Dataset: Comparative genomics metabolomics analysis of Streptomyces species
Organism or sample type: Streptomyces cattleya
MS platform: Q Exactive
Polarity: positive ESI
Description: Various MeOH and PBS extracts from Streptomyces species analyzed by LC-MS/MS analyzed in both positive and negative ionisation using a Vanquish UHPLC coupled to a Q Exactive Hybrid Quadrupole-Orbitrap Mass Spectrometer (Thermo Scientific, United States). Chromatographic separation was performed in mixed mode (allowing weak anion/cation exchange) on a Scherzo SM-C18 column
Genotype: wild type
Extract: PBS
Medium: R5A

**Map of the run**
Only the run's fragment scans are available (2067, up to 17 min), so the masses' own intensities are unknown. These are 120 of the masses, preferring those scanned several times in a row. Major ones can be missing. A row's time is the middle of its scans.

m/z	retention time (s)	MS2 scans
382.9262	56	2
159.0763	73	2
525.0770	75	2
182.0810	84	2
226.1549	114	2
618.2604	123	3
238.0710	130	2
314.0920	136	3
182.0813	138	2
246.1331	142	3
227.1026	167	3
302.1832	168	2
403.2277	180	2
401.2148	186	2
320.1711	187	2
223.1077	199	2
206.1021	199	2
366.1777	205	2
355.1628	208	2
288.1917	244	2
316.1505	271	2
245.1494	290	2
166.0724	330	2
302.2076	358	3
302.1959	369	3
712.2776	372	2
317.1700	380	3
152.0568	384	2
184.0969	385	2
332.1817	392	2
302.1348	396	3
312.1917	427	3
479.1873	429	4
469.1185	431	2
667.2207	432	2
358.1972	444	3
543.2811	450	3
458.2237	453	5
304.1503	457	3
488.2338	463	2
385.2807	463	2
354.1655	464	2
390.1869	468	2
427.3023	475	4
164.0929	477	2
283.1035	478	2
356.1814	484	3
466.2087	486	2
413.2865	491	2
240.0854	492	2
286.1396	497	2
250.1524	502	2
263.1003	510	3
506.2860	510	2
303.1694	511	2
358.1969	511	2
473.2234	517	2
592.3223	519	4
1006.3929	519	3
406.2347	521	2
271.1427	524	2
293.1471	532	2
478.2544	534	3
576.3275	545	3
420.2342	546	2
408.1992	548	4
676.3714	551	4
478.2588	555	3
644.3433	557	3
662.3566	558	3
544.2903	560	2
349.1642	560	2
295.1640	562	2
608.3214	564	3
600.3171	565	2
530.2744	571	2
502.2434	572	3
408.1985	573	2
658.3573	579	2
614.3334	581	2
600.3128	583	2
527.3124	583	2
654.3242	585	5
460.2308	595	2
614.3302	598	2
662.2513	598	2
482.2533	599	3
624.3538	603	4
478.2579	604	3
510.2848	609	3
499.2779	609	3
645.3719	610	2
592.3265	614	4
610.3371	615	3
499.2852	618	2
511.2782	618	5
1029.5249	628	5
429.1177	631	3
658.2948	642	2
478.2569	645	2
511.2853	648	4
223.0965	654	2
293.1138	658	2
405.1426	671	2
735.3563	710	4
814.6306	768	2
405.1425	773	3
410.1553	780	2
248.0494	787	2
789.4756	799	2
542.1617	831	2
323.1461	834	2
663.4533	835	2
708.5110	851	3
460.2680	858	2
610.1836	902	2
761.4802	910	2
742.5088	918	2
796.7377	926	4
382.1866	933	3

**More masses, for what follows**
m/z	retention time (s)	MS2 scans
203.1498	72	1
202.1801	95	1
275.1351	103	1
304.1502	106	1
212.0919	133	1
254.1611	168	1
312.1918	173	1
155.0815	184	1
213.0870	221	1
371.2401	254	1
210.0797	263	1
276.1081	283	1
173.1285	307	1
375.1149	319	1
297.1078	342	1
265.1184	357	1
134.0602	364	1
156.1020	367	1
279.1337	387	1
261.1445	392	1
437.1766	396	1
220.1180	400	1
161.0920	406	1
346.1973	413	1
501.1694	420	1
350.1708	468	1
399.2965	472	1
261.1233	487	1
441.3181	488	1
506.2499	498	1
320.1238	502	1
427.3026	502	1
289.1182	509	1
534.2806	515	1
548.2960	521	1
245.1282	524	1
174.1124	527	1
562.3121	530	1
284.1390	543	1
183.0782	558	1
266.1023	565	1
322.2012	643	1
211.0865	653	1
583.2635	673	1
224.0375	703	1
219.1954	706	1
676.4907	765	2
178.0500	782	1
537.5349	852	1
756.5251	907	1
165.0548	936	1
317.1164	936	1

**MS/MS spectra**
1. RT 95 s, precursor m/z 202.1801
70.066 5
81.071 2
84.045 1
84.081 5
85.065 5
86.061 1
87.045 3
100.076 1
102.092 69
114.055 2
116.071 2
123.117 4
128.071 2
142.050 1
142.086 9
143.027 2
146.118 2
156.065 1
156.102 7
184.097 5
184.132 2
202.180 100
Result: Formula C11H23NO2, ion [M+H]+. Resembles 4-Hydroxy-1-(2-hydroxyethyl)-2,2,6,6-tetramethylpiperidine (CC1(C)CC(O)CC(C)(C)N1CCO) but not peak for peak; possibly an isomer.
Peaks:
  202.180 C11H24NO2+ (precursor)
  146.118 C7H16NO2+ loss of C4H8
  123.117 C9H15+
  102.092 C5H12NO+
  85.065 C5H9O+
  84.081 C5H10N+
  81.071 C6H9+

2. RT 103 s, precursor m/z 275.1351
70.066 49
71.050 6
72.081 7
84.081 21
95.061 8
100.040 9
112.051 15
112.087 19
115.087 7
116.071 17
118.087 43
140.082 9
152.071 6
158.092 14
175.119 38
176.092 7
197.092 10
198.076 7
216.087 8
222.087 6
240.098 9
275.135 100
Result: Tentatively 5-carbamimidamido-2-(3-carboxypropanoylamino)pentanoic acid, NC(N)=NCCCC(NC(=O)CCC(=O)O)C(=O)O (C10H18N4O5, [M+H]+). Likely class: Carboxylic acids and derivatives.
Ranked candidates for C10H18N4O5 [M+H]+:
  5-carbamimidamido-2-(3-carboxypropanoylamino)pentanoic acid, NC(N)=NCCCC(NC(=O)CCC(=O)O)C(=O)O, p=50%
  not listed, p=50%
Peaks:
  275.135 C10H19N4O5+ (precursor)
  240.098 C10H14N3O4+ loss of H2O + NH3
  222.087 C10H12N3O3+ loss of 2 H2O + NH3
  216.087 C9H14NO5+ loss of CH5N3
  198.076 C9H12NO4+ loss of CH7N3O
  197.092 C9H13N2O3+ loss of CH6N2O2
  176.092 C7H14NO4+ loss of C3H5N3O
  175.119 C6H15N4O2+
  158.092 C6H12N3O2+
  152.071 C8H10NO2+
  140.082 C6H10N3O+
  118.087 C5H12NO2+
  116.071 C5H10NO2+
  115.087 C5H11N2O+
  112.087 C5H10N3+
  112.051 C4H6N3O+
  100.040 C4H6NO2+
  95.061 C5H7N2+
  84.081 C5H10N+
  72.081 C4H10N+
  71.050 C4H7O+
  70.066 C4H8N+

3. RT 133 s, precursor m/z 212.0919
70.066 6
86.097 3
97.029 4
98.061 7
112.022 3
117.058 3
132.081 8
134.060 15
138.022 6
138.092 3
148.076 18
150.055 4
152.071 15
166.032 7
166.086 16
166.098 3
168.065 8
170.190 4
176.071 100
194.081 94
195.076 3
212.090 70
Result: C10H13NO4, [M+H]+: CC(O)CNc1c(O)cccc1C(=O)O or an isomer (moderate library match).
Peaks:
  212.090 C10H14NO4+ (precursor)
  194.081 C10H12NO3+ loss of H2O
  176.071 C10H10NO2+ loss of 2 H2O
  166.086 C9H12NO2+ loss of CH2O2
  150.055 C8H8NO2+ loss of C2H6O2
  148.076 C9H10NO+ loss of CH2O2 + H2O
  134.060 C8H8NO+ loss of C2H6O3

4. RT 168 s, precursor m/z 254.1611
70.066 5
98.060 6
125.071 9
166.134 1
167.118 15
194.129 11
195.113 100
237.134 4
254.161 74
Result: Tentatively Verpacamide A, NC(N)=NCCCC1NC(=O)C2CCCN2C1=O or a related isomer (C11H19N5O2, [M+H]+).
Peaks:
  254.161 C11H20N5O2+ (precursor)
  237.134 C11H17N4O2+ loss of NH3
  195.113 C10H15N2O2+ loss of CH5N3
  194.129 C10H16N3O+ loss of CH4N2O
  167.118 C9H15N2O+ loss of C2H5N3O
  125.071 C6H9N2O+
  98.060 C5H8NO+
  70.066 C4H8N+

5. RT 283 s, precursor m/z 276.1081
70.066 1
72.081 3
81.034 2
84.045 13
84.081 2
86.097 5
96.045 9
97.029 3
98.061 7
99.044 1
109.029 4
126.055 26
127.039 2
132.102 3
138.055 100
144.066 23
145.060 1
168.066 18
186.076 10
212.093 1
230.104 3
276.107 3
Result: Likely N-Acetylmuramic Acid, CC(=O)NC1C(O)OC(CO)C(O)C1OC(C)C(=O)O (C11H19NO8, [M+H-H2O]+). Likely class: Organooxygen compounds.
Ranked candidates:
  N-Acetylmuramic Acid, CC(=O)NC1C(O)OC(CO)C(O)C1OC(C)C(=O)O as [M+H-H2O]+, p=77%
  CC(O)=NC1C2OCC(O2)C(O)C1OC(C)C(=O)O as [M+H]+, p=13%
  not listed, p=10%
Peaks:
  276.107 C11H18NO7+ (precursor)
  186.076 C8H12NO4+ loss of C3H6O3
  168.066 C8H10NO3+
  144.066 C6H10NO3+
  138.055 C7H8NO2+
  126.055 C6H8NO2+
  98.061 C5H8NO+
  96.045 C5H6NO+
  86.097 C5H12N+
  84.045 C4H6NO+

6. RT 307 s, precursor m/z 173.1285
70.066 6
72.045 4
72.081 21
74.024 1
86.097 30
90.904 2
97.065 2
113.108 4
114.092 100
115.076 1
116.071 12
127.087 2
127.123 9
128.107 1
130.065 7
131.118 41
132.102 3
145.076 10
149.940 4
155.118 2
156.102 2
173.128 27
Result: Tentative: N-(4-acetamidobutyl)acetamide (C8H16N2O2, [M+H]+), N(CCCCNC(C)=O)C(C)=O, or a close isomer. (Organic acids and derivatives / Carboxylic acids and derivatives).
Peaks:
  173.128 C8H17N2O2+ (precursor)
  155.118 C8H15N2O+ loss of H2O
  132.102 C6H14NO2+ loss of C2H3N
  131.118 C6H15N2O+ loss of C2H2O
  128.107 C7H14NO+ loss of CH3NO
  116.071 C5H10NO2+ loss of C3H7N
  114.092 C6H12NO+ loss of C2H5NO
  113.108 C6H13N2+ loss of C2H4O2
  86.097 C5H12N+ loss of C3H5NO2
  72.081 C4H10N+
  72.045 C3H6NO+
  70.066 C4H8N+

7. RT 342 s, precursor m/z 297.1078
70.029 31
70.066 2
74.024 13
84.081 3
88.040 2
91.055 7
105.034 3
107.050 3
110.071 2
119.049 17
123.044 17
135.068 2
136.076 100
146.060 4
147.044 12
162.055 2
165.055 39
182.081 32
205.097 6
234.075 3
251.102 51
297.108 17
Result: Tentatively NC(CC(=O)NC(Cc1ccc(O)cc1)C(=O)O)C(=O)O (C13H16N2O6, [M+H]+).
Ranked candidates for C13H16N2O6 [M+H]+:
  NC(CC(=O)NC(Cc1ccc(O)cc1)C(=O)O)C(=O)O, p=61%
  Aspartyltyrosine, NC(CC(=O)O)C(=O)NC(Cc1ccc(O)cc1)C(=O)O, p=9%
  not listed, p=30%
Peaks:
  297.108 C13H17N2O6+ (precursor)
  251.102 C12H15N2O4+ loss of CH2O2
  205.097 C11H13N2O2+ loss of C2H4O4
  182.081 C9H12NO3+
  165.055 C9H9O3+
  147.044 C9H7O2+
  146.060 C9H8NO+
  136.076 C8H10NO+
  123.044 C7H7O2+
  119.049 C8H7O+
  91.055 C7H7+
  74.024 C2H4NO2+
  70.029 C3H4NO+

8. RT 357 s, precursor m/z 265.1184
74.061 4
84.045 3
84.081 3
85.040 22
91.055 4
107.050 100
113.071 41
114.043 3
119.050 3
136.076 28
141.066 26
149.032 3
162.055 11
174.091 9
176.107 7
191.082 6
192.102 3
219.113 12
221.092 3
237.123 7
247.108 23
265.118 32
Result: Tentatively CC(O)C1NC(=O)C(Cc2ccc(O)cc2)NC1=O or a related isomer (C13H16N2O4, [M+H]+).
Peaks:
  265.118 C13H17N2O4+ (precursor)
  247.108 C13H15N2O3+ loss of H2O
  237.123 C12H17N2O3+ loss of CO
  219.113 C12H15N2O2+ loss of CH2O2
  191.082 C10H11N2O2+ loss of C3H6O2
  176.107 C11H14NO+ loss of C2H3NO3
  174.091 C11H12NO+ loss of C2H5NO3
  162.055 C9H8NO2+
  141.066 C6H9N2O2+
  136.076 C8H10NO+
  113.071 C5H9N2O+
  107.050 C7H7O+
  85.040 C3H5N2O+

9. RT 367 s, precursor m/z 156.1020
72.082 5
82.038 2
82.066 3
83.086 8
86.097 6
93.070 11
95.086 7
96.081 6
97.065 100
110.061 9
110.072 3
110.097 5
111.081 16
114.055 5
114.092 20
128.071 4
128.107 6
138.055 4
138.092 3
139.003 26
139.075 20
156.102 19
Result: Tentatively Bemegride, CCC1(C)CC(=O)NC(=O)C1 (C8H13NO2, [M+H]+).
Ranked candidates for C8H13NO2 [M+H]+:
  Bemegride, CCC1(C)CC(=O)NC(=O)C1, p=58%
  4-propan-2-ylpiperidine-2,6-dione, CC(C)C1CC(=O)NC(=O)C1, p=7%
  3-ethyl-4-methylpiperidine-2,6-dione, CCC1C(=O)NC(=O)CC1C, p=4%
  4,4-dimethylazepane-2,7-dione, CC1(C)CCC(=O)NC(=O)C1, p=3%
  not listed, p=28%
Peaks:
  156.102 C8H14NO2+ (precursor)
  139.075 C8H11O2+ loss of NH3
  128.107 C7H14NO+ loss of CO
  114.092 C6H12NO+ loss of C2H2O
  114.055 C5H8NO2+ loss of C3H6
  111.081 C7H11O+ loss of CH3NO
  110.097 C7H12N+ loss of CH2O2
  110.061 C6H8NO+ loss of C2H6O
  97.065 C6H9O+ loss of C2H5NO
  96.081 C6H10N+ loss of C2H4O2
  95.086 C7H11+ loss of CH3NO2
  93.070 C7H9+ loss of CH5NO2
  86.097 C5H12N+ loss of C3H2O2
  83.086 C6H11+ loss of C2H3NO2
  72.082 C4H10N+ loss of C4H4O2

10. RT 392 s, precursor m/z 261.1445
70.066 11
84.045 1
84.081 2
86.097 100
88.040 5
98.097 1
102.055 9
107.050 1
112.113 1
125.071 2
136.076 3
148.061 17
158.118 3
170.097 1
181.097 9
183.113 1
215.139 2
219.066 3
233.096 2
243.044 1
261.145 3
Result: Tentatively 2-[[(2S)-2-aminohexanoyl]amino]pentanedioic acid, CCCCC(N)C(=O)NC(CCC(=O)O)C(=O)O or a related isomer (C11H20N2O5, [M+H]+). Likely class: Carboxylic acids and derivatives.
Peaks:
  261.145 C11H21N2O5+ (precursor)
  181.097 C9H13N2O2+
  148.061 C5H10NO4+
  102.055 C4H8NO2+
  88.040 C3H6NO2+
  86.097 C5H12N+
  70.066 C4H8N+

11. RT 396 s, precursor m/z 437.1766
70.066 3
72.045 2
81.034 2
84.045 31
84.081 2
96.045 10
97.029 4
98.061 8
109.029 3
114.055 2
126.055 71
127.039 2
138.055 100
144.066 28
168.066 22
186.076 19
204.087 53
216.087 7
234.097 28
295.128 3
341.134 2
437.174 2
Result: Tentatively (NAG)(anMUR)-None, CC(=O)NC1C(OC2C3COC(O3)C(N)C2OC(C)C(=O)O)OC(CO)C(O)C1O or a related isomer (C17H28N2O11, [M+H]+).
Ranked candidates for C17H28N2O11 [M+H]+:
  (NAG)(anMUR)-None, CC(=O)NC1C(OC2C3COC(O3)C(N)C2OC(C)C(=O)O)OC(CO)C(O)C1O, p=10%
  not listed, p=90%
Peaks:
  437.174 C17H29N2O11+ (precursor)
  234.097 C9H16NO6+
  216.087 C9H14NO5+
  204.087 C8H14NO5+
  186.076 C8H12NO4+
  168.066 C8H10NO3+
  144.066 C6H10NO3+
  138.055 C7H8NO2+
  126.055 C6H8NO2+
  98.061 C5H8NO+
  96.045 C5H6NO+
  84.045 C4H6NO+

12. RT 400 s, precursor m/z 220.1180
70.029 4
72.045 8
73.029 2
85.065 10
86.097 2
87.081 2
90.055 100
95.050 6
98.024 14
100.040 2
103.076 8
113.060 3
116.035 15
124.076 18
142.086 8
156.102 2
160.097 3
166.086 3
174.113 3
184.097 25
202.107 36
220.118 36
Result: Level 2: pantothenic acid | C9H17NO5 | [M+H]+ | CC(C)(CO)C(O)C(=O)NCCC(=O)O.
Peaks:
  220.118 C9H18NO5+ (precursor)
  202.107 C9H16NO4+ loss of H2O
  184.097 C9H14NO3+ loss of 2 H2O
  174.113 C8H16NO3+ loss of CH2O2
  166.086 C9H12NO2+ loss of 3 H2O
  160.097 C7H14NO3+ (*CNC(=O)C(O)C(C)(C)CO)
  156.102 C8H14NO2+ loss of CH2O2 + H2O
  142.086 C7H12NO2+ loss of C2H6O3
  124.076 C7H10NO+
  116.035 C4H6NO3+ (*C(=O)NCCC(=O)O)
  113.060 C6H9O2+
  103.076 C5H11O2+ (*C(O)C(C)(C)CO)
  100.040 C4H6NO2+
  98.024 C4H4NO2+
  95.050 C6H7O+
  90.055 C3H8NO2+
  87.081 C5H11O+
  86.097 C5H12N+
  85.065 C5H9O+
  73.029 C3H5O2+
  72.045 C3H6NO+
  70.029 C3H4NO+

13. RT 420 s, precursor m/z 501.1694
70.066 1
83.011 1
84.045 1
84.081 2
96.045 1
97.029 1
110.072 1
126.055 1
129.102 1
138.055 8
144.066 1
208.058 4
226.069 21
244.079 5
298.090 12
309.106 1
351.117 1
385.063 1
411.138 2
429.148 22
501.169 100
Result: Likely (NAG)(anNAM)-None, CC(=O)NC1C(OC2C3COC(O3)C(NC(C)=O)C2OC(C)C(=O)O)OC(CO)C(O)C1O (C19H30N2O12, [M+Na]+).
Ranked candidates for C19H30N2O12 [M+Na]+:
  (NAG)(anNAM)-None, CC(=O)NC1C(OC2C3COC(O3)C(NC(C)=O)C2OC(C)C(=O)O)OC(CO)C(O)C1O, p=77%
  not listed, p=23%
Peaks:
  501.169 C19H30N2NaO12+ (precursor)
  429.148 C16H26N2NaO10+ loss of C3H4O2
  411.138 C16H24N2NaO9+ loss of C3H6O3
  351.117 C14H20N2NaO7+
  298.090 C11H17NNaO7+
  226.069 C8H13NNaO5+
  208.058 C8H11NNaO4+
  138.055 C7H8NO2+
  129.102 C6H13N2O+
  126.055 C6H8NO2+
  96.045 C5H6NO+
  84.081 C5H10N+
  83.011 C2H4NaO2+
  70.066 C4H8N+

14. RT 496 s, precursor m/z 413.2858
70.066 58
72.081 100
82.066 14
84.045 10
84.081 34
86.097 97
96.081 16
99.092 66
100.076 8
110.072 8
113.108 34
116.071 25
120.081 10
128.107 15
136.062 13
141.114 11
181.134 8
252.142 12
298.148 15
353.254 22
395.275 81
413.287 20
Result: Tentatively Leupeptin analogue LVR (or VLR), CC(=O)NC(CC(C)C)C(=O)NC(C(=O)NC(C=O)CCCN=C(N)N)C(C)C or a related isomer (C19H36N6O4, [M+H]+). Likely class: Carboxylic acids and derivatives.
Peaks:
  413.287 C19H37N6O4+ (precursor)
  353.254 C18H33N4O3+ loss of CH4N2O
  181.134 C10H17N2O+
  141.114 C6H13N4+
  136.062 C5H6N5+
  128.107 C7H14NO+
  120.081 C8H10N+
  116.071 C5H10NO2+
  113.108 C6H13N2+
  110.072 C5H8N3+
  100.076 C5H10NO+
  99.092 C5H11N2+
  96.081 C6H10N+
  86.097 C5H12N+
  84.081 C5H10N+
  84.045 C4H6NO+
  82.066 C5H8N+
  72.081 C4H10N+
  70.066 C4H8N+

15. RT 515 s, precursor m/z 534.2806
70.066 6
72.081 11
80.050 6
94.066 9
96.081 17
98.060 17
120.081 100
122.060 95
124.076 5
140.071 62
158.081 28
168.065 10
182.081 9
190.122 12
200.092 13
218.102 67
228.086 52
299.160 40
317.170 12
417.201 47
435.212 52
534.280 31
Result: Tentatively CC(=O)OC1CCN(C(=O)C(N)C(C)C)C1C(CC(=O)O)OC(=O)C(Cc1ccccc1)NC(=O)C(C)C or a related isomer (C27H39N3O8, [M+H]+). Likely class: Peptidomimetics.
Ranked candidates for C27H39N3O8 [M+H]+:
  CC(=O)OC1CCN(C(=O)C(N)C(C)C)C1C(CC(=O)O)OC(=O)C(Cc1ccccc1)NC(=O)C(C)C, p=40%
  not listed, p=60%
Peaks:
  534.280 C27H40N3O8+ (precursor)
  435.212 C22H31N2O7+ loss of C5H9NO
  317.170 C14H25N2O6+
  299.160 C14H23N2O5+
  228.086 C10H14NO5+
  218.102 C9H16NO5+
  200.092 C9H14NO4+
  190.122 C12H16NO+
  182.081 C9H12NO3+
  168.065 C8H10NO3+
  158.081 C7H12NO3+
  140.071 C7H10NO2+
  124.076 C7H10NO+
  122.060 C7H8NO+
  120.081 C8H10N+
  98.060 C5H8NO+
  96.081 C6H10N+
  94.066 C6H8N+
  80.050 C5H6N+
  72.081 C4H10N+
  70.066 C4H8N+

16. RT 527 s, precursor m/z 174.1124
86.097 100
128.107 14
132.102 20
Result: Tentatively N-acetyl-l-leucine, CC(=O)NC(CC(C)C)C(=O)O or a related isomer (C8H15NO3, [M+H]+). Likely class: Carboxylic acids and derivatives.
Peaks:
  132.102 C6H14NO2+ loss of C2H2O
  128.107 C7H14NO+ loss of CH2O2
  86.097 C5H12N+ loss of C3H4O3

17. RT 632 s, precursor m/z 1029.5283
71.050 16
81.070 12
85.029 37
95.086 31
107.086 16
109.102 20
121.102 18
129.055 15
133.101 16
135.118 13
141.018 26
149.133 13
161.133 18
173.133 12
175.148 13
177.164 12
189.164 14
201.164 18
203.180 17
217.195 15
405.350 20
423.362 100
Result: [M+H]+ of C51H80O21; probably Pisumsaponin I, CC1OC(OC2C(OC3C(OC4CCC5(C)C(CCC6(C)C5CC=C5C7CC(C)(C)CC(OC(=O)CC(=O)O)C7(C)CCC56C)C4(C)CO)OC(C(=O)O)C(O)C3O)OC(CO)C(O)C2O)C(O)C(O)C1O or a near isomer.
Ranked candidates for C51H80O21 [M+H]+:
  Pisumsaponin I, CC1OC(OC2C(OC3C(OC4CCC5(C)C(CCC6(C)C5CC=C5C7CC(C)(C)CC(OC(=O)CC(=O)O)C7(C)CCC56C)C4(C)CO)OC(C(=O)O)C(O)C3O)OC(CO)C(O)C2O)C(O)C(O)C1O, p=8%
  3-(4'O-Malonyl)Rha(1-2)Gal(1-2)GluA-Soyasaponenol B( NMR), CC1OC(OC2C(OC3C(OC4CCC5(C)C(CCC6(C)C5CC=C5C7CC(C)(C)CC(O)C7(C)CCC56C)C4(C)CO)OC(C(=O)O)C(O)C3O)OC(CO)C(O)C2O)C(O)C(O)C1OC(=O)CC(=O)O, p=6%
  not listed, p=86%
Peaks:
  423.362 C30H47O+
  217.195 C16H25+
  203.180 C15H23+
  201.164 C15H21+
  189.164 C14H21+
  177.164 C13H21+
  175.148 C13H19+
  173.133 C13H17+
  161.133 C12H17+
  149.133 C11H17+
  141.018 C6H5O4+
  135.118 C10H15+
  133.101 C10H13+
  129.055 C6H9O3+
  121.102 C9H13+
  109.102 C8H13+
  107.086 C8H11+
  95.086 C7H11+
  85.029 C4H5O2+
  81.070 C6H9+
  71.050 C4H7O+

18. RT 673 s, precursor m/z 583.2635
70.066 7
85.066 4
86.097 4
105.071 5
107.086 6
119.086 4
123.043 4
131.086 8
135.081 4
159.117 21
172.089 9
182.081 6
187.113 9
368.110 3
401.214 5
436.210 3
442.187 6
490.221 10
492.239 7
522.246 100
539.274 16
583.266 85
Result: C29H40N2O9, [M+Na]+: Geldanamycin or an isomer (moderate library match). COc1c(O)cc2c(O)c1C=C(C)CC(OC)C(O)C(C)C=C(C)C(OC(N)=O)C(OC)C=CC=C(C)C(=O)N2.
Peaks:
  583.266 C29H40N2NaO9+ (precursor)
  539.274 C28H40N2NaO7+ loss of CO2
  522.246 C28H37NNaO7+ loss of CH3NO2
  492.239 C29H34NO6+
  490.221 C27H33NNaO6+ loss of C2H7NO3
  442.187 C24H28NO7+
  436.210 C24H31NNaO5+
  368.110 C18H19NNaO6+
  187.113 C13H15O+
  159.117 C12H15+
  131.086 C10H11+
  119.086 C9H11+
  107.086 C8H11+
  105.071 C8H9+
  85.066 C5H9O+

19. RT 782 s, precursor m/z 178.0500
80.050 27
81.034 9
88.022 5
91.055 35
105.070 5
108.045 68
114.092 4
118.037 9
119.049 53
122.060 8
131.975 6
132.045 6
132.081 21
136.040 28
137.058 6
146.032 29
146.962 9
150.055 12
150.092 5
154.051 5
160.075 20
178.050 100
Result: Tentatively N-Acetyl Mesalazine, CC(=O)Nc1ccc(O)c(C(=O)O)c1 (C9H9NO4, [M+H-H2O]+).
Ranked candidates:
  N-Acetyl Mesalazine, CC(=O)Nc1ccc(O)c(C(=O)O)c1 as [M+H-H2O]+, p=61%
  4-(furan-2-ylmethylidene)-2-methyl-1,3-oxazol-5-one, CC1=NC(=Cc2ccco2)C(=O)O1 as [M+H]+, p=3%
  not listed, p=36%
Peaks:
  178.050 C9H8NO3+ (precursor)
  150.055 C8H8NO2+ loss of CO
  136.040 C7H6NO2+ loss of C2H2O
  132.045 C8H6NO+ loss of CH2O2
  122.060 C7H8NO+ loss of C2O2
  119.049 C8H7O+ loss of CHNO2
  108.045 C6H6NO+ loss of C3H2O2
  91.055 C7H7+ loss of C2HNO3
  81.034 C5H5O+ loss of C4H3NO2
  80.050 C5H6N+ loss of C4H2O3

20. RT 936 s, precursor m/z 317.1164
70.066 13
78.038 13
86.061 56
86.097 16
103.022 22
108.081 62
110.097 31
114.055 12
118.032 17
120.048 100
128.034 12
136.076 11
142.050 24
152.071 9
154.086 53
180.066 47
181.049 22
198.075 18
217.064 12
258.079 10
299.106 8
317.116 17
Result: Tentatively Carbapenam 17927-D, CC(=O)NCCSC1CC2C(C(C)O)C(=O)N2C1C(=O)O or a related isomer (C13H20N2O5S, [M+H]+).
Ranked candidates for C13H20N2O5S [M+H]+:
  Carbapenam 17927-D, CC(=O)NCCSC1CC2C(C(C)O)C(=O)N2C1C(=O)O, p=20%
  not listed, p=80%
Peaks:
  317.116 C13H21N2O5S+ (precursor)
  299.106 C13H19N2O4S+ loss of H2O
  217.064 C8H13N2O3S+
  181.049 C9H9O4+
  180.066 C9H10NO3+
  154.086 C8H12NO2+
  152.071 C8H10NO2+
  142.050 C6H8NO3+
  136.076 C8H10NO+
  128.034 C5H6NO3+
  120.048 C4H10NOS+
  118.032 C4H8NOS+
  114.055 C5H8NO2+
  110.097 C7H12N+
  108.081 C7H10N+
  103.022 C4H7OS+
  86.097 C5H12N+
  86.061 C4H8NO+
  78.038 C2H8NS+
  70.066 C4H8N+

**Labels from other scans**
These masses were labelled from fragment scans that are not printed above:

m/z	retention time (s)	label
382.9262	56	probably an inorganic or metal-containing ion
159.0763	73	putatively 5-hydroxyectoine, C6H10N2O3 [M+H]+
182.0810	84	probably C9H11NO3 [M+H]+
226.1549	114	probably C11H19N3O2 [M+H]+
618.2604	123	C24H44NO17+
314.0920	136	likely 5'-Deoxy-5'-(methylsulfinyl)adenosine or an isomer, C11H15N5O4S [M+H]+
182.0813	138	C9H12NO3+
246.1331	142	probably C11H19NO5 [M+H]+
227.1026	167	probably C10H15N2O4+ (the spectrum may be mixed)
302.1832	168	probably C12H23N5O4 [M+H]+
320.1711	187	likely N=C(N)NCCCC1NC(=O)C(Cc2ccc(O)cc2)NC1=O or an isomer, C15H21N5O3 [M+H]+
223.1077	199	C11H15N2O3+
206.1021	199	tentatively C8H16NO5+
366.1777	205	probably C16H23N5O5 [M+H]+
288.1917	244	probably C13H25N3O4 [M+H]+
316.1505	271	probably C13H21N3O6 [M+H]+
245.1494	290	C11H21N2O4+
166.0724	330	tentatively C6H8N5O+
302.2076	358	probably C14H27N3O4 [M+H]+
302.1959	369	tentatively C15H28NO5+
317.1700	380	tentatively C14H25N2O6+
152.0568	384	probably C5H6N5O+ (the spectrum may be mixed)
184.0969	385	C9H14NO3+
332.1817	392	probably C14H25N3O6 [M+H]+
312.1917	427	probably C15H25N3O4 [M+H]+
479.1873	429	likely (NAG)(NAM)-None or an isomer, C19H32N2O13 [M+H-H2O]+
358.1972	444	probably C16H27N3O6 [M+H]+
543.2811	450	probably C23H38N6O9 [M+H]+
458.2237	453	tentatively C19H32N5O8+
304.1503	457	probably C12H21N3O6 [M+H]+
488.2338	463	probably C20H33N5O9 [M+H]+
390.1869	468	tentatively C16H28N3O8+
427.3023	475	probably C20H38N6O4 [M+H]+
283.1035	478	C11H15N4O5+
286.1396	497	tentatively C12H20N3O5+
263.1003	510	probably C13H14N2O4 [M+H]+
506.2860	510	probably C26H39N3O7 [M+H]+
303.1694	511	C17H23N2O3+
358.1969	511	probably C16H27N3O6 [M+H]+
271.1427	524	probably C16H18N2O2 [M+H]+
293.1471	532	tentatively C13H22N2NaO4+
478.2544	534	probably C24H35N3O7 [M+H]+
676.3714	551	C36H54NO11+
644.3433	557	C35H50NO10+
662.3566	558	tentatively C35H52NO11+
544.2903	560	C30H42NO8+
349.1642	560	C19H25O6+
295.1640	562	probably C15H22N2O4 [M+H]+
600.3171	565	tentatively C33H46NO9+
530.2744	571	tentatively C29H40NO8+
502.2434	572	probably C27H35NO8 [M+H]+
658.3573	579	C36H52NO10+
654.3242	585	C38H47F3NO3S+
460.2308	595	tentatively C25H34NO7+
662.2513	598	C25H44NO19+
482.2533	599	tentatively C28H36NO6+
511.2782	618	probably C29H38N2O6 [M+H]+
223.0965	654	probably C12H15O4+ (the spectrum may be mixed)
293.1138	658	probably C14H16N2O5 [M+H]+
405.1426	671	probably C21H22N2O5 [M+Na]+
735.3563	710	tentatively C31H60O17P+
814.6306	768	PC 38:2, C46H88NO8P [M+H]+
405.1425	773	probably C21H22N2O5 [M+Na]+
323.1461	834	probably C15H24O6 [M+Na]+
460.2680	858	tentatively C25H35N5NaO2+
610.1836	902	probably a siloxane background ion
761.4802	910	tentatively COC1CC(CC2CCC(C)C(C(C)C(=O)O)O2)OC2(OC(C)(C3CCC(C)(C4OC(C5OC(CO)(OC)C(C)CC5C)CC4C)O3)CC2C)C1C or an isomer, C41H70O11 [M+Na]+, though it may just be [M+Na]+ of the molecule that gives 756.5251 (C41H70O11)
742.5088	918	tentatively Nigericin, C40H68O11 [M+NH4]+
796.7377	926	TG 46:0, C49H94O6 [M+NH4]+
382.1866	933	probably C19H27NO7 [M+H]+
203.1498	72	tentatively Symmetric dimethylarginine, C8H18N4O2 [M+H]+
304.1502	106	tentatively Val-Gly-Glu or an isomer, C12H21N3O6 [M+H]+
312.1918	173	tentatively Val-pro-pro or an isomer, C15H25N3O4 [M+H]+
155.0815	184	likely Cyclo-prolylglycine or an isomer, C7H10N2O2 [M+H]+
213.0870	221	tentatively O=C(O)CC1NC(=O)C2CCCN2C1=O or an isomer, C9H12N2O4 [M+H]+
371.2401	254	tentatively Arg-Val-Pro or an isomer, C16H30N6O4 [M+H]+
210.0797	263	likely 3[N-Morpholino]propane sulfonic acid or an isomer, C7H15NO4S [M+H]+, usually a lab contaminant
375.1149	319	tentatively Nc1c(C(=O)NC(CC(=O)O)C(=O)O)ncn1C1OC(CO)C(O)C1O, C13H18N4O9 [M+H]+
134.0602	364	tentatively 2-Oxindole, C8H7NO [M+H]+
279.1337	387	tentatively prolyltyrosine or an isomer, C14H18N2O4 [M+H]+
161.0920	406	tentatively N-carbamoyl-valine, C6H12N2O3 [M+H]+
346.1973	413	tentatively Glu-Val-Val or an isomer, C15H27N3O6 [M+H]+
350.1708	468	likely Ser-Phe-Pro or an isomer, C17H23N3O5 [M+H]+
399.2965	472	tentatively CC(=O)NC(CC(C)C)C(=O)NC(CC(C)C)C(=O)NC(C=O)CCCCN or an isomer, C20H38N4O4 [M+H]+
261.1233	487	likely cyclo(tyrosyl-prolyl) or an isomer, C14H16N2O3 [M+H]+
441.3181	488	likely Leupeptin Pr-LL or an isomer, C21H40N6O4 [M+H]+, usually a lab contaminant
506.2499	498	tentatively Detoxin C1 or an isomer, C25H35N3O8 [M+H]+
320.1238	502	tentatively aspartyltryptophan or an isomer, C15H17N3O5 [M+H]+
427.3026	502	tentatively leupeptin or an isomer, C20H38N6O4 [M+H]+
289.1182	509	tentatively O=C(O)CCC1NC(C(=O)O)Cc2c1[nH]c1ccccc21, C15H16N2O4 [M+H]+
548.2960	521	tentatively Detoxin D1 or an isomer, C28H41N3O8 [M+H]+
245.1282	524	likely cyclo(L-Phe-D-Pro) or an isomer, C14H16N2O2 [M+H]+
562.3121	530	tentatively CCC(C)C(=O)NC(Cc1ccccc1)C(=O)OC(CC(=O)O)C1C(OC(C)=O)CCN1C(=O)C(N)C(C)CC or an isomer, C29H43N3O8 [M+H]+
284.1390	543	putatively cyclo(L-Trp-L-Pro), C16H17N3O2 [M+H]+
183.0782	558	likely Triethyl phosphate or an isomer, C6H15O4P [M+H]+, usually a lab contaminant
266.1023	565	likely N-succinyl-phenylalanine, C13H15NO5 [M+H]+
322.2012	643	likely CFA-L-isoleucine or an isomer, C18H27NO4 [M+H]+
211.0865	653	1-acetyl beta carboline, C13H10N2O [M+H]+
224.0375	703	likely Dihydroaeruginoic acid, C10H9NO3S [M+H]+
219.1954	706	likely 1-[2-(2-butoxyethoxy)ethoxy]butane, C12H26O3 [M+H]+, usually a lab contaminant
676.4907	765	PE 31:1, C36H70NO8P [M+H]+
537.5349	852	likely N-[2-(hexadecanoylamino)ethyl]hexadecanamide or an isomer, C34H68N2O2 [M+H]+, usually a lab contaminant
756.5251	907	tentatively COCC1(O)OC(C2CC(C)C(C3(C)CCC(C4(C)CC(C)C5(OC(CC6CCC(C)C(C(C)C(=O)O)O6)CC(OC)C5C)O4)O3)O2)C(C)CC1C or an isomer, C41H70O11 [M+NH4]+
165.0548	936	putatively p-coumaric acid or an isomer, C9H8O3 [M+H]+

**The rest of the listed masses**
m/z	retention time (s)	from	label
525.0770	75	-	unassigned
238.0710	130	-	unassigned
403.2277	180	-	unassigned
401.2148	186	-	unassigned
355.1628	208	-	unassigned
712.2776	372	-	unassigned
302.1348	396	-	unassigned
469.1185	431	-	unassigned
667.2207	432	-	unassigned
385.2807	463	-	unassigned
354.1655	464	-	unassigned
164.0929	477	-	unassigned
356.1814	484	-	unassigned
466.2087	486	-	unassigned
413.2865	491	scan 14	tentatively Leupeptin analogue LVR (or VLR) or an isomer, C19H36N6O4 [M+H]+
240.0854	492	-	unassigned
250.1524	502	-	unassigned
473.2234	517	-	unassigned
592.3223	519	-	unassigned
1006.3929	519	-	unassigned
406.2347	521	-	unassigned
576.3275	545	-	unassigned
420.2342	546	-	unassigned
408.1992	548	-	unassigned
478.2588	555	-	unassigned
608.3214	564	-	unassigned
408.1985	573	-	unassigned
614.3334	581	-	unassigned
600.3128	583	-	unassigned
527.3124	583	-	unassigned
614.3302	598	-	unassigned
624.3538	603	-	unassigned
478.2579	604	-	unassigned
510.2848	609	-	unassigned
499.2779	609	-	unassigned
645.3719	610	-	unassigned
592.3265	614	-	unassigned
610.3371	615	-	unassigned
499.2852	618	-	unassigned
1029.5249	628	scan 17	likely Pisumsaponin I or an isomer, C51H80O21 [M+H]+
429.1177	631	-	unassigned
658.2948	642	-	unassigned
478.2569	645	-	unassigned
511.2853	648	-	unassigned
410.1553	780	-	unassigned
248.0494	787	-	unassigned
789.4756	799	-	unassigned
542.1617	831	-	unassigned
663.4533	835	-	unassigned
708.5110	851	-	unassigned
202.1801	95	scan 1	tentatively 4-Hydroxy-1-(2-hydroxyethyl)-2,2,6,6-tetramethylpiperidine or an isomer, C11H23NO2 [M+H]+, usually a lab contaminant
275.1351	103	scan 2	tentatively 5-carbamimidamido-2-(3-carboxypropanoylamino)pentanoic acid, C10H18N4O5 [M+H]+
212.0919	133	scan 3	tentatively CC(O)CNc1c(O)cccc1C(=O)O or an isomer, C10H13NO4 [M+H]+
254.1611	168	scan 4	tentatively Verpacamide A or an isomer, C11H19N5O2 [M+H]+
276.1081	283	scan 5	likely N-Acetylmuramic Acid, C11H19NO8 [M+H-H2O]+
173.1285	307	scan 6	tentatively N-(4-acetamidobutyl)acetamide or an isomer, C8H16N2O2 [M+H]+
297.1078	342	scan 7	tentatively NC(CC(=O)NC(Cc1ccc(O)cc1)C(=O)O)C(=O)O, C13H16N2O6 [M+H]+
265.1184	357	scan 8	tentatively CC(O)C1NC(=O)C(Cc2ccc(O)cc2)NC1=O or an isomer, C13H16N2O4 [M+H]+
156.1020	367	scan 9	tentatively Bemegride, C8H13NO2 [M+H]+
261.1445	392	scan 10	tentatively 2-[[(2S)-2-aminohexanoyl]amino]pentanedioic acid or an isomer, C11H20N2O5 [M+H]+
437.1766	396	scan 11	tentatively (NAG)(anMUR)-None or an isomer, C17H28N2O11 [M+H]+
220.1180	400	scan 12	putatively pantothenic acid, C9H17NO5 [M+H]+
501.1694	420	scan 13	likely (NAG)(anNAM)-None, C19H30N2O12 [M+Na]+
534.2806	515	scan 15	tentatively CC(=O)OC1CCN(C(=O)C(N)C(C)C)C1C(CC(=O)O)OC(=O)C(Cc1ccccc1)NC(=O)C(C)C or an isomer, C27H39N3O8 [M+H]+
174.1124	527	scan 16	tentatively N-acetyl-l-leucine or an isomer, C8H15NO3 [M+H]+
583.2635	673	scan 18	tentatively Geldanamycin or an isomer, C29H40N2O9 [M+Na]+
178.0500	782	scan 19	tentatively N-Acetyl Mesalazine, C9H9NO4 [M+H-H2O]+
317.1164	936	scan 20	tentatively Carbapenam 17927-D or an isomer, C13H20N2O5S [M+H]+

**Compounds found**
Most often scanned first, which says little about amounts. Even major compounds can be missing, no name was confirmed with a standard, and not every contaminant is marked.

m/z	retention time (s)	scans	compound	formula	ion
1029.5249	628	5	likely Pisumsaponin I or an isomer	C51H80O21	[M+H]+
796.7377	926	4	TG 46:0	C49H94O6	[M+NH4]+
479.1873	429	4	likely (NAG)(NAM)-None or an isomer	C19H32N2O13	[M+H-H2O]+
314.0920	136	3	likely 5'-Deoxy-5'-(methylsulfinyl)adenosine or an isomer	C11H15N5O4S	[M+H]+
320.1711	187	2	likely N=C(N)NCCCC1NC(=O)C(Cc2ccc(O)cc2)NC1=O or an isomer	C15H21N5O3	[M+H]+
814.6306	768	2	PC 38:2	C46H88NO8P	[M+H]+
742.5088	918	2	tentatively Nigericin	C40H68O11	[M+NH4]+
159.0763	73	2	putatively 5-hydroxyectoine	C6H10N2O3	[M+H]+
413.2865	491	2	tentatively Leupeptin analogue LVR (or VLR) or an isomer	C19H36N6O4	[M+H]+
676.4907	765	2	PE 31:1	C36H70NO8P	[M+H]+
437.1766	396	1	tentatively (NAG)(anMUR)-None or an isomer	C17H28N2O11	[M+H]+
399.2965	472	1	tentatively CC(=O)NC(CC(C)C)C(=O)NC(CC(C)C)C(=O)NC(C=O)CCCCN or an isomer	C20H38N4O4	[M+H]+
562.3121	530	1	tentatively CCC(C)C(=O)NC(Cc1ccccc1)C(=O)OC(CC(=O)O)C1C(OC(C)=O)CCN1C(=O)C(N)C(C)CC or an isomer	C29H43N3O8	[M+H]+
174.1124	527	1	tentatively N-acetyl-l-leucine or an isomer	C8H15NO3	[M+H]+
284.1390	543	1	putatively cyclo(L-Trp-L-Pro)	C16H17N3O2	[M+H]+
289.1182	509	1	tentatively O=C(O)CCC1NC(C(=O)O)Cc2c1[nH]c1ccccc21	C15H16N2O4	[M+H]+
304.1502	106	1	tentatively Val-Gly-Glu or an isomer	C12H21N3O6	[M+H]+
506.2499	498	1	tentatively Detoxin C1 or an isomer	C25H35N3O8	[M+H]+
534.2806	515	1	tentatively CC(=O)OC1CCN(C(=O)C(N)C(C)C)C1C(CC(=O)O)OC(=O)C(Cc1ccccc1)NC(=O)C(C)C or an isomer	C27H39N3O8	[M+H]+
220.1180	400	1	putatively pantothenic acid	C9H17NO5	[M+H]+
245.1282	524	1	likely cyclo(L-Phe-D-Pro) or an isomer	C14H16N2O2	[M+H]+
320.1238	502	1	tentatively aspartyltryptophan or an isomer	C15H17N3O5	[M+H]+
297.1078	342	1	tentatively NC(CC(=O)NC(Cc1ccc(O)cc1)C(=O)O)C(=O)O	C13H16N2O6	[M+H]+
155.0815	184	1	likely Cyclo-prolylglycine or an isomer	C7H10N2O2	[M+H]+
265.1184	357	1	tentatively CC(O)C1NC(=O)C(Cc2ccc(O)cc2)NC1=O or an isomer	C13H16N2O4	[M+H]+
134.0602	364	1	tentatively 2-Oxindole	C8H7NO	[M+H]+
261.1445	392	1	tentatively 2-[[(2S)-2-aminohexanoyl]amino]pentanedioic acid or an isomer	C11H20N2O5	[M+H]+
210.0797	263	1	likely 3[N-Morpholino]propane sulfonic acid or an isomer, usually a lab contaminant	C7H15NO4S	[M+H]+
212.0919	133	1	tentatively CC(O)CNc1c(O)cccc1C(=O)O or an isomer	C10H13NO4	[M+H]+
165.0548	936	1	putatively p-coumaric acid or an isomer	C9H8O3	[M+H]+
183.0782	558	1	likely Triethyl phosphate or an isomer, usually a lab contaminant	C6H15O4P	[M+H]+
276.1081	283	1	likely N-Acetylmuramic Acid	C11H19NO8	[M+H-H2O]+
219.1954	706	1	likely 1-[2-(2-butoxyethoxy)ethoxy]butane, usually a lab contaminant	C12H26O3	[M+H]+
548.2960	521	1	tentatively Detoxin D1 or an isomer	C28H41N3O8	[M+H]+
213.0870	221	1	tentatively O=C(O)CC1NC(=O)C2CCCN2C1=O or an isomer	C9H12N2O4	[M+H]+
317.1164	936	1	tentatively Carbapenam 17927-D or an isomer	C13H20N2O5S	[M+H]+
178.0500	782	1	tentatively N-Acetyl Mesalazine	C9H9NO4	[M+H-H2O]+
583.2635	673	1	tentatively Geldanamycin or an isomer	C29H40N2O9	[M+Na]+
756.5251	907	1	tentatively COCC1(O)OC(C2CC(C)C(C3(C)CCC(C4(C)CC(C)C5(OC(CC6CCC(C)C(C(C)C(=O)O)O6)CC(OC)C5C)O4)O3)O2)C(C)CC1C or an isomer	C41H70O11	[M+NH4]+
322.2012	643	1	likely CFA-L-isoleucine or an isomer	C18H27NO4	[M+H]+
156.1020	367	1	tentatively Bemegride	C8H13NO2	[M+H]+
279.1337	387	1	tentatively prolyltyrosine or an isomer	C14H18N2O4	[M+H]+
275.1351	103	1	tentatively 5-carbamimidamido-2-(3-carboxypropanoylamino)pentanoic acid	C10H18N4O5	[M+H]+
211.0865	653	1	1-acetyl beta carboline	C13H10N2O	[M+H]+
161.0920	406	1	tentatively N-carbamoyl-valine	C6H12N2O3	[M+H]+
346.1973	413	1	tentatively Glu-Val-Val or an isomer	C15H27N3O6	[M+H]+
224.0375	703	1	likely Dihydroaeruginoic acid	C10H9NO3S	[M+H]+
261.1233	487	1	likely cyclo(tyrosyl-prolyl) or an isomer	C14H16N2O3	[M+H]+
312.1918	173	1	tentatively Val-pro-pro or an isomer	C15H25N3O4	[M+H]+
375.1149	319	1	tentatively Nc1c(C(=O)NC(CC(=O)O)C(=O)O)ncn1C1OC(CO)C(O)C1O	C13H18N4O9	[M+H]+
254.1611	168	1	tentatively Verpacamide A or an isomer	C11H19N5O2	[M+H]+
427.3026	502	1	tentatively leupeptin or an isomer	C20H38N6O4	[M+H]+
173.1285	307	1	tentatively N-(4-acetamidobutyl)acetamide or an isomer	C8H16N2O2	[M+H]+
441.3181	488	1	likely Leupeptin Pr-LL or an isomer, usually a lab contaminant	C21H40N6O4	[M+H]+
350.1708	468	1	likely Ser-Phe-Pro or an isomer	C17H23N3O5	[M+H]+
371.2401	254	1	tentatively Arg-Val-Pro or an isomer	C16H30N6O4	[M+H]+
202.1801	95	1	tentatively 4-Hydroxy-1-(2-hydroxyethyl)-2,2,6,6-tetramethylpiperidine or an isomer, usually a lab contaminant	C11H23NO2	[M+H]+
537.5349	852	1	likely N-[2-(hexadecanoylamino)ethyl]hexadecanamide or an isomer, usually a lab contaminant	C34H68N2O2	[M+H]+
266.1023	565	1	likely N-succinyl-phenylalanine	C13H15NO5	[M+H]+
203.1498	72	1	tentatively Symmetric dimethylarginine	C8H18N4O2	[M+H]+
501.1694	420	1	likely (NAG)(anNAM)-None	C19H30N2O12	[M+Na]+